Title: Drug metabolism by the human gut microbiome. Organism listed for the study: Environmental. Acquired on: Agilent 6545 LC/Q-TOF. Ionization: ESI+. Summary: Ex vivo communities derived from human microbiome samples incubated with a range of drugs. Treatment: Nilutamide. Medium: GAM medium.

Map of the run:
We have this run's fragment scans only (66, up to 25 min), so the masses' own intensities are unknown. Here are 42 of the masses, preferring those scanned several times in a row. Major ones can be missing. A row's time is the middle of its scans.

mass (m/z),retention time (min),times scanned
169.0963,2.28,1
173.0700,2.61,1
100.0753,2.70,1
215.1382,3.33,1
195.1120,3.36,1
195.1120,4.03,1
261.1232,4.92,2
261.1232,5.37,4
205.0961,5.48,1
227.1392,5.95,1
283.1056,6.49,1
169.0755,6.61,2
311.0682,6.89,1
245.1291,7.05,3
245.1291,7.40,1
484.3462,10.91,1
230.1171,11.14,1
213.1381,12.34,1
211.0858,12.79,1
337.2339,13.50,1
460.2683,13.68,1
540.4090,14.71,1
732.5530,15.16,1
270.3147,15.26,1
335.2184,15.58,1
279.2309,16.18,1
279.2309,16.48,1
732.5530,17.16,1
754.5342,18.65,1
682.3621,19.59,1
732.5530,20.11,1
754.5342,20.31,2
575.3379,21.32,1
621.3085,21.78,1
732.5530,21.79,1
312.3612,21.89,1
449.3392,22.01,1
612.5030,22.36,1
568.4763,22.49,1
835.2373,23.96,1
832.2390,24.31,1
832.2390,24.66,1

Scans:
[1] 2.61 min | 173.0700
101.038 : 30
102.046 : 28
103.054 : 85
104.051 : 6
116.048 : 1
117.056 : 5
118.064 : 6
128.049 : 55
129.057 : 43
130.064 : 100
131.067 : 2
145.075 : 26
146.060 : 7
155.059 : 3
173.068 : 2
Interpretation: Tentatively quinoline-4-carboxamide, NC(=O)c1ccnc2ccccc12 (C10H8N2O, [M+H]+). Class: Quinolines and derivatives.
Candidates for C10H8N2O [M+H]+, with the chance of each:
- quinoline-4-carboxamide, NC(=O)c1ccnc2ccccc12: 53%
- something else: 47%
Assigned peaks:
- m/z 101.038 C8H5+ (C2H4N2O lost)
- m/z 103.054 C8H7+ (C2H2N2O lost)
- m/z 118.064 C8H8N+ (C2HNO lost)
- m/z 128.049 C9H6N+ (CH3NO lost)
- m/z 130.064 C9H8N+ (HNCO lost)
- m/z 145.075 C9H9N2+ (CO lost)
- m/z 146.060 C9H8NO+ (HCN lost)
- m/z 173.068 C10H9N2O+ precursor

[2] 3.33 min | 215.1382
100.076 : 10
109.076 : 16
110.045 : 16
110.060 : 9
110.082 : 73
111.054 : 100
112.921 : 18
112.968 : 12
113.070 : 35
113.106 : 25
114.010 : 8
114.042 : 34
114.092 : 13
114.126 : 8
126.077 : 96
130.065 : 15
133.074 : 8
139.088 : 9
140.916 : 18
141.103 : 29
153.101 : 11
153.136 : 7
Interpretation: Likely formula C10H18N2O3 ([M+H]+, ion C10H19N2O3+).
Assigned peaks:
- m/z 100.076 C5H10NO+
- m/z 109.076 C6H9N2+
- m/z 110.060 C6H8NO+
- m/z 111.054 C5H7N2O+
- m/z 113.070 C5H9N2O+
- m/z 113.106 C6H13N2+
- m/z 114.092 C6H12NO+
- m/z 114.126 C7H16N+
- m/z 130.065 C9H8N+
- m/z 133.074 C8H9N2+
- m/z 141.103 C7H13N2O+ (C3H6O2 lost)
- m/z 153.101 C8H13N2O+ (C2H6O2 lost)

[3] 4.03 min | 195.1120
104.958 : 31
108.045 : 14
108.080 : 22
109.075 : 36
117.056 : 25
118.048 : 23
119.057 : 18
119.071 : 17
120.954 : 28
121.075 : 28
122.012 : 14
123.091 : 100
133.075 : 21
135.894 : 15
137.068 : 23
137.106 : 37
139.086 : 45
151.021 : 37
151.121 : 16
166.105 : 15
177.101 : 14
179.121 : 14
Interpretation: Likely formula C10H14N2O2 ([M+H]+, ion C10H15N2O2+).
Assigned peaks:
- m/z 108.045 C6H6NO+ (C4H9NO lost)
- m/z 108.080 C7H10N+ (C3H5NO2 lost)
- m/z 109.075 C6H9N2+ (C4H6O2 lost)
- m/z 121.075 C7H9N2+ (C3H6O2 lost)
- m/z 123.091 C7H11N2+ (C3H4O2 lost)
- m/z 133.075 C8H9N2+ (C2H6O2 lost)
- m/z 137.106 C8H13N2+ (C2H2O2 lost)
- m/z 139.086 C7H11N2O+ (C3H4O lost)
- m/z 151.121 C9H15N2+ (CO2 lost)
- m/z 177.101 C10H13N2O+ (H2O lost)

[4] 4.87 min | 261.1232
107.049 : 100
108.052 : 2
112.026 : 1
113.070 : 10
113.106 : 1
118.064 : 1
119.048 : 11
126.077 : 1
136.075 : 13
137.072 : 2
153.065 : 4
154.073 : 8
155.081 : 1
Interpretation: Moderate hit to cyclo(tyrosyl-prolyl), O=C1NC(Cc2ccc(O)cc2)C(=O)N2CCCC12; C14H16N2O3 as [M+H]+. The formula is firmer than the structure. Belongs to Organic acids and derivatives > Carboxylic acids and derivatives.
Assigned peaks:
- m/z 107.049 C7H7O+
- m/z 113.070 C5H9N2O+
- m/z 118.064 C8H8N+
- m/z 119.048 C8H7O+
- m/z 136.075 C8H10NO+
- m/z 153.065 C7H9N2O2+
- m/z 155.081 C7H11N2O2+

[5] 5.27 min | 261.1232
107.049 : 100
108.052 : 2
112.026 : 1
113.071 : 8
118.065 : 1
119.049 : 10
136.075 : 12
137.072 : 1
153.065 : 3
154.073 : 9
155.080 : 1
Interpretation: Formula C14H16N2O3, ion [M+H]+. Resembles cyclo(tyrosyl-prolyl) (O=C1NC(Cc2ccc(O)cc2)C(=O)N2CCCC12) but not peak for peak; possibly an isomer. Belongs to Organic acids and derivatives > Carboxylic acids and derivatives.
Assigned peaks:
- m/z 107.049 C7H7O+
- m/z 113.071 C5H9N2O+
- m/z 118.065 C8H8N+
- m/z 119.049 C8H7O+
- m/z 136.075 C8H10NO+
- m/z 153.065 C7H9N2O2+
- m/z 155.080 C7H11N2O2+

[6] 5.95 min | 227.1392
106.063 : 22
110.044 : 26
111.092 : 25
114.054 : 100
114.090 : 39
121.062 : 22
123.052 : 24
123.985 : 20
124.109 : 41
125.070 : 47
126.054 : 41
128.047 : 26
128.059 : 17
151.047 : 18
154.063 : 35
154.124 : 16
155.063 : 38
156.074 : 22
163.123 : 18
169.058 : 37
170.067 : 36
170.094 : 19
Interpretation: Likely formula C11H18N2O3 ([M+H]+, ion C11H19N2O3+). A better scan would help confirm this.
Candidates for C11H18N2O3 [M+H]+, with the chance of each:
- cyclo(L-Leu-L-4-Hyp), CC(C)CC1NC(=O)C2CC(O)CN2C1=O: 7%
- CC(C)CC1NC(=O)C2C(O)CCN2C1=O: 4%
- something else: 89%
Assigned peaks:
- m/z 111.092 C6H11N2+
- m/z 114.054 C5H8NO2+
- m/z 114.090 C6H12NO+
- m/z 121.062 C3H9N2O3+
- m/z 125.070 C6H9N2O+
- m/z 126.054 C6H8NO2+
- m/z 163.123 C10H15N2+ (CH2O2 + H2O lost)

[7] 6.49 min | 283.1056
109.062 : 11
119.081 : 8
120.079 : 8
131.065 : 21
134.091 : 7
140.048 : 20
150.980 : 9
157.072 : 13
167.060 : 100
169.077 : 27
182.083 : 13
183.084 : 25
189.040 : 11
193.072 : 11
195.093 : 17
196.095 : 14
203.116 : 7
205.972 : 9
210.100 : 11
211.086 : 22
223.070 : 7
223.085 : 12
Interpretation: Tentatively cyclo(Phe-4-Hyp), O=C1C(Cc2ccccc2)N=C(O)C2CC(O)CN12 (C14H16N2O3, [M+Na]+). Another ion of the same compound would help confirm this.
Assigned peaks:
- m/z 109.062 C5H10NaO+
- m/z 119.081 C4H11N2O2+
- m/z 157.072 C8H10N2Na+
- m/z 167.060 C11H7N2+
- m/z 193.072 C11H10N2Na+ (C3H6O3 lost)
- m/z 211.086 C13H11N2O+

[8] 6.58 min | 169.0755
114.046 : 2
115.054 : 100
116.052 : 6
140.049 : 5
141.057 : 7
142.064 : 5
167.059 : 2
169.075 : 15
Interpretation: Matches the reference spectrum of Norharman. Formula C11H8N2, ion [M+H]+, structure c1ccc2c(c1)[nH]c1cnccc12. No standard was run, so an isomer is possible. Compound class: Indoles and derivatives.
Assigned peaks:
- m/z 115.054 C9H7+ (C2H2N2 lost)
- m/z 140.049 C10H6N+ (CH3N lost)
- m/z 142.064 C10H8N+ (HCN lost)
- m/z 169.075 C11H9N2+ precursor

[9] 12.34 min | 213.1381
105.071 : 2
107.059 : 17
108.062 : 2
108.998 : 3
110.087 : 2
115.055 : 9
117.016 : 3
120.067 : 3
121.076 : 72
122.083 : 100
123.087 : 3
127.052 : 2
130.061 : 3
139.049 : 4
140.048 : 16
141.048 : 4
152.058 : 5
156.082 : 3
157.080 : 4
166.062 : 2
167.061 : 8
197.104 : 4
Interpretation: Likely formula C14H16N2 ([M+H]+, ion C14H17N2+).
Assigned peaks:
- m/z 107.059 C6H7N2+
- m/z 115.055 C9H7+ (C5H10N2 lost)
- m/z 121.076 C7H9N2+ (C7H8 lost)
- m/z 140.048 C10H6N+ (C4H11N lost)

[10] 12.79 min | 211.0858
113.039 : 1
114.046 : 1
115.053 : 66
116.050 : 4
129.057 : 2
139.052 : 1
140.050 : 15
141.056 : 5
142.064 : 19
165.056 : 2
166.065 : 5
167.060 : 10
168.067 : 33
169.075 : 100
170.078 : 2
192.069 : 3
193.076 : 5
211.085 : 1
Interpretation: Likely formula C13H10N2O ([M+H]+, ion C13H11N2O+).
Assigned peaks:
- m/z 115.053 C9H7+ (C4H4N2O lost)
- m/z 140.050 C10H6N+ (C3H5NO lost)
- m/z 142.064 C10H8N+ (C3H3NO lost)
- m/z 166.065 C12H8N+ (CH3NO lost)
- m/z 167.060 C11H7N2+ (C2H4O lost)
- m/z 169.075 C11H9N2+ (C2H2O lost)
- m/z 193.076 C13H9N2+ (H2O lost)
- m/z 211.085 C13H11N2O+ precursor

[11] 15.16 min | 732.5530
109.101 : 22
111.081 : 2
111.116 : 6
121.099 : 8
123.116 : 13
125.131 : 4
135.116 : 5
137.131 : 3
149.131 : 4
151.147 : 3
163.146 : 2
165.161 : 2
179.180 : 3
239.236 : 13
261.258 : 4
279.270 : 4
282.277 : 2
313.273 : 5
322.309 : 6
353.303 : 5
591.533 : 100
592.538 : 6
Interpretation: phosphatidylethanolamine; PE 35:1; C40H78NO8P; [M+H]+.
Assigned peaks:
- m/z 109.101 C8H13+
- m/z 111.116 C8H15+
- m/z 121.099 C9H13+
- m/z 123.116 C9H15+
- m/z 135.116 C10H15+
- m/z 239.236 C16H31O+
- m/z 261.258 C19H33+
- m/z 313.273 C19H37O3+
- m/z 322.309 C21H40NO+
- m/z 353.303 C22H41O3+
- m/z 591.533 C38H71O4+

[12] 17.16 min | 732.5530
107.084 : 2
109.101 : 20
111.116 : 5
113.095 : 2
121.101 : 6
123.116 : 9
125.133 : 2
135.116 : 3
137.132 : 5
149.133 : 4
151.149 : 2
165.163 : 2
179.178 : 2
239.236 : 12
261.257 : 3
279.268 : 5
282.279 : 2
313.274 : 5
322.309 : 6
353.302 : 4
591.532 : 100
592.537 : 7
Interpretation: phosphatidylethanolamine; PE 35:1; C40H78NO8P; [M+H]+.
Assigned peaks:
- m/z 109.101 C8H13+
- m/z 111.116 C8H15+
- m/z 121.101 C9H13+
- m/z 123.116 C9H15+
- m/z 137.132 C10H17+
- m/z 149.133 C11H17+
- m/z 239.236 C16H31O+
- m/z 279.268 C19H35O+
- m/z 313.274 C19H37O3+
- m/z 322.309 C21H40NO+
- m/z 591.532 C38H71O4+

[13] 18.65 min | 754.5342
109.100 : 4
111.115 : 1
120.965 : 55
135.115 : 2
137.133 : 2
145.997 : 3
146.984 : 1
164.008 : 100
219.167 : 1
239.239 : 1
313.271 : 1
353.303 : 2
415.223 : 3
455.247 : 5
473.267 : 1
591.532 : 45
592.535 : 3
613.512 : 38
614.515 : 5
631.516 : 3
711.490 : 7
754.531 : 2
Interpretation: Likely formula C40H78NO8P ([M+Na]+, ion C40H78NNaO8P+). Class: Glycerophospholipids.
Assigned peaks:
- m/z 109.100 C8H13+
- m/z 164.008 C2H8NNaO4P+
- m/z 613.512 C38H70NaO4+
- m/z 711.490 C38H73NaO8P+ (C2H5N lost)
- m/z 754.531 C40H78NNaO8P+ precursor

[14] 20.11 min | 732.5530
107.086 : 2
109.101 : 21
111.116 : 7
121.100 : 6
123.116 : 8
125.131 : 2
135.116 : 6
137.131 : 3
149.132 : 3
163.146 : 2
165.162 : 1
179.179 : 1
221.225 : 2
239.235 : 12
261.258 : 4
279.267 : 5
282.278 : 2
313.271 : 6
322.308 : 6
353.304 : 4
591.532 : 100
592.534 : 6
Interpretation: Fragments are those of a phosphatidylethanolamine. Mass fits PE 35:1, C40H78NO8P, as [M+H]+.
Assigned peaks:
- m/z 109.101 C8H13+
- m/z 111.116 C8H15+
- m/z 121.100 C9H13+
- m/z 123.116 C9H15+
- m/z 135.116 C10H15+
- m/z 239.235 C16H31O+
- m/z 261.258 C19H33+
- m/z 279.267 C19H35O+
- m/z 313.271 C19H37O3+
- m/z 322.308 C21H40NO+
- m/z 591.532 C38H71O4+

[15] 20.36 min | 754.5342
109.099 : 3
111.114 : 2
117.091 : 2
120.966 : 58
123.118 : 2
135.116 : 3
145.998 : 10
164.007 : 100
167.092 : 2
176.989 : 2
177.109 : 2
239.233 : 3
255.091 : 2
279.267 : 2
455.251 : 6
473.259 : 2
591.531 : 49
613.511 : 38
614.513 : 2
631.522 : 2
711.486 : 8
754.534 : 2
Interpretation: Likely formula C40H78NO8P ([M+Na]+, ion C40H78NNaO8P+). Class: Glycerophospholipids.
Assigned peaks:
- m/z 145.998 C2H6NNaO3P+
- m/z 164.007 C2H8NNaO4P+
- m/z 455.251 C22H41NaO6P+
- m/z 613.511 C38H70NaO4+
- m/z 711.486 C38H73NaO8P+ (C2H5N lost)
- m/z 754.534 C40H78NNaO8P+ precursor

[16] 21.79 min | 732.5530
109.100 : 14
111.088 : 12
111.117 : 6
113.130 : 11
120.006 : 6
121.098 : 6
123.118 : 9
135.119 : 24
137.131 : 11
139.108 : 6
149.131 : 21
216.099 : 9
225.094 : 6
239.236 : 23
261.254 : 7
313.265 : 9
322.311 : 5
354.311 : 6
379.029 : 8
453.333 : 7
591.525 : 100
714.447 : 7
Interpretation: [M+H]+ of PE 35:1, C40H78NO8P (rule-based lipid annotation).
Assigned peaks:
- m/z 109.100 C8H13+
- m/z 111.117 C8H15+
- m/z 137.131 C10H17+
- m/z 149.131 C11H17+
- m/z 239.236 C16H31O+
- m/z 322.311 C21H40NO+
- m/z 453.333 C23H50O6P+

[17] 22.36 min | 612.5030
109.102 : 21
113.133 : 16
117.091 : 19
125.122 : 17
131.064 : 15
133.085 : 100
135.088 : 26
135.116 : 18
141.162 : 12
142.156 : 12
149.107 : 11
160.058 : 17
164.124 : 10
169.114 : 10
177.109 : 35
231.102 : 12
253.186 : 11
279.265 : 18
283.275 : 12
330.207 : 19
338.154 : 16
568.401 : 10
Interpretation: Likely formula C32H66O9 ([M+NH4]+, ion C32H70NO9+).

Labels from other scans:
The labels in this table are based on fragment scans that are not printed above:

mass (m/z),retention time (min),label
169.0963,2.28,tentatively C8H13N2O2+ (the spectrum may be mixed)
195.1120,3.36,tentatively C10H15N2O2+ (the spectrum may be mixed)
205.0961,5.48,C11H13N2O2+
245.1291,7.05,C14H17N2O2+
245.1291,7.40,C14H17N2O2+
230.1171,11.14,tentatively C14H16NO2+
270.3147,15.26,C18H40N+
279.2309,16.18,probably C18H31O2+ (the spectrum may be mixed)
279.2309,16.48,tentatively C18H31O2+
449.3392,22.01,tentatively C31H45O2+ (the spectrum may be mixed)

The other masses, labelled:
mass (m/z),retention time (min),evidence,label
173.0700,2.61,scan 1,"tentatively quinoline-4-carboxamide, C10H8N2O [M+H]+"
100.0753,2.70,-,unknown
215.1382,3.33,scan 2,probably C10H18N2O3 [M+H]+
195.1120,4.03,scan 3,probably C10H14N2O2 [M+H]+
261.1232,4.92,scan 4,"tentatively cyclo(tyrosyl-prolyl) or an isomer, C14H16N2O3 [M+H]+"
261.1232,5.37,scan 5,"tentatively cyclo(tyrosyl-prolyl) or an isomer, C14H16N2O3 [M+H]+"
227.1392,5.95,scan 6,probably C11H18N2O3 [M+H]+
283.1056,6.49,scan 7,"tentatively cyclo(Phe-4-Hyp), C14H16N2O3 [M+Na]+"
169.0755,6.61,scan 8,"putatively Norharman, C11H8N2 [M+H]+"
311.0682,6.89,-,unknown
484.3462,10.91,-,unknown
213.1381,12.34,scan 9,probably C14H16N2 [M+H]+
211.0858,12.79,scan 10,probably C13H10N2O [M+H]+
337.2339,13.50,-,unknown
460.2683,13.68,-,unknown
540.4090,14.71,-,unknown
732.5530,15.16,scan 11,"PE 35:1, C40H78NO8P [M+H]+"
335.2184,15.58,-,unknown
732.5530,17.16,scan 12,"PE 35:1, C40H78NO8P [M+H]+"
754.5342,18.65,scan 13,probably C40H78NO8P [M+Na]+
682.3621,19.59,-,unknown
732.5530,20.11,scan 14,"PE 35:1, C40H78NO8P [M+H]+"
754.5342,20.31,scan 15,probably C40H78NO8P [M+Na]+
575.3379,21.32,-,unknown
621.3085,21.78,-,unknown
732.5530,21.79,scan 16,"PE 35:1, C40H78NO8P [M+H]+"
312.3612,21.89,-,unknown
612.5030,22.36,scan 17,probably C32H66O9 [M+NH4]+
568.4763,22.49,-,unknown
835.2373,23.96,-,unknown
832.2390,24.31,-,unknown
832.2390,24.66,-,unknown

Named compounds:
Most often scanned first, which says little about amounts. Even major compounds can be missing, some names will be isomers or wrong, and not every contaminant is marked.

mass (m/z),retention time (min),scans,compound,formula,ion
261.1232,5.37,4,tentatively cyclo(tyrosyl-prolyl) or an isomer,C14H16N2O3,[M+H]+
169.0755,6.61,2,putatively Norharman,C11H8N2,[M+H]+
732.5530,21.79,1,PE 35:1,C40H78NO8P,[M+H]+
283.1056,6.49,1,tentatively cyclo(Phe-4-Hyp),C14H16N2O3,[M+Na]+
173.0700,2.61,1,tentatively quinoline-4-carboxamide,C10H8N2O,[M+H]+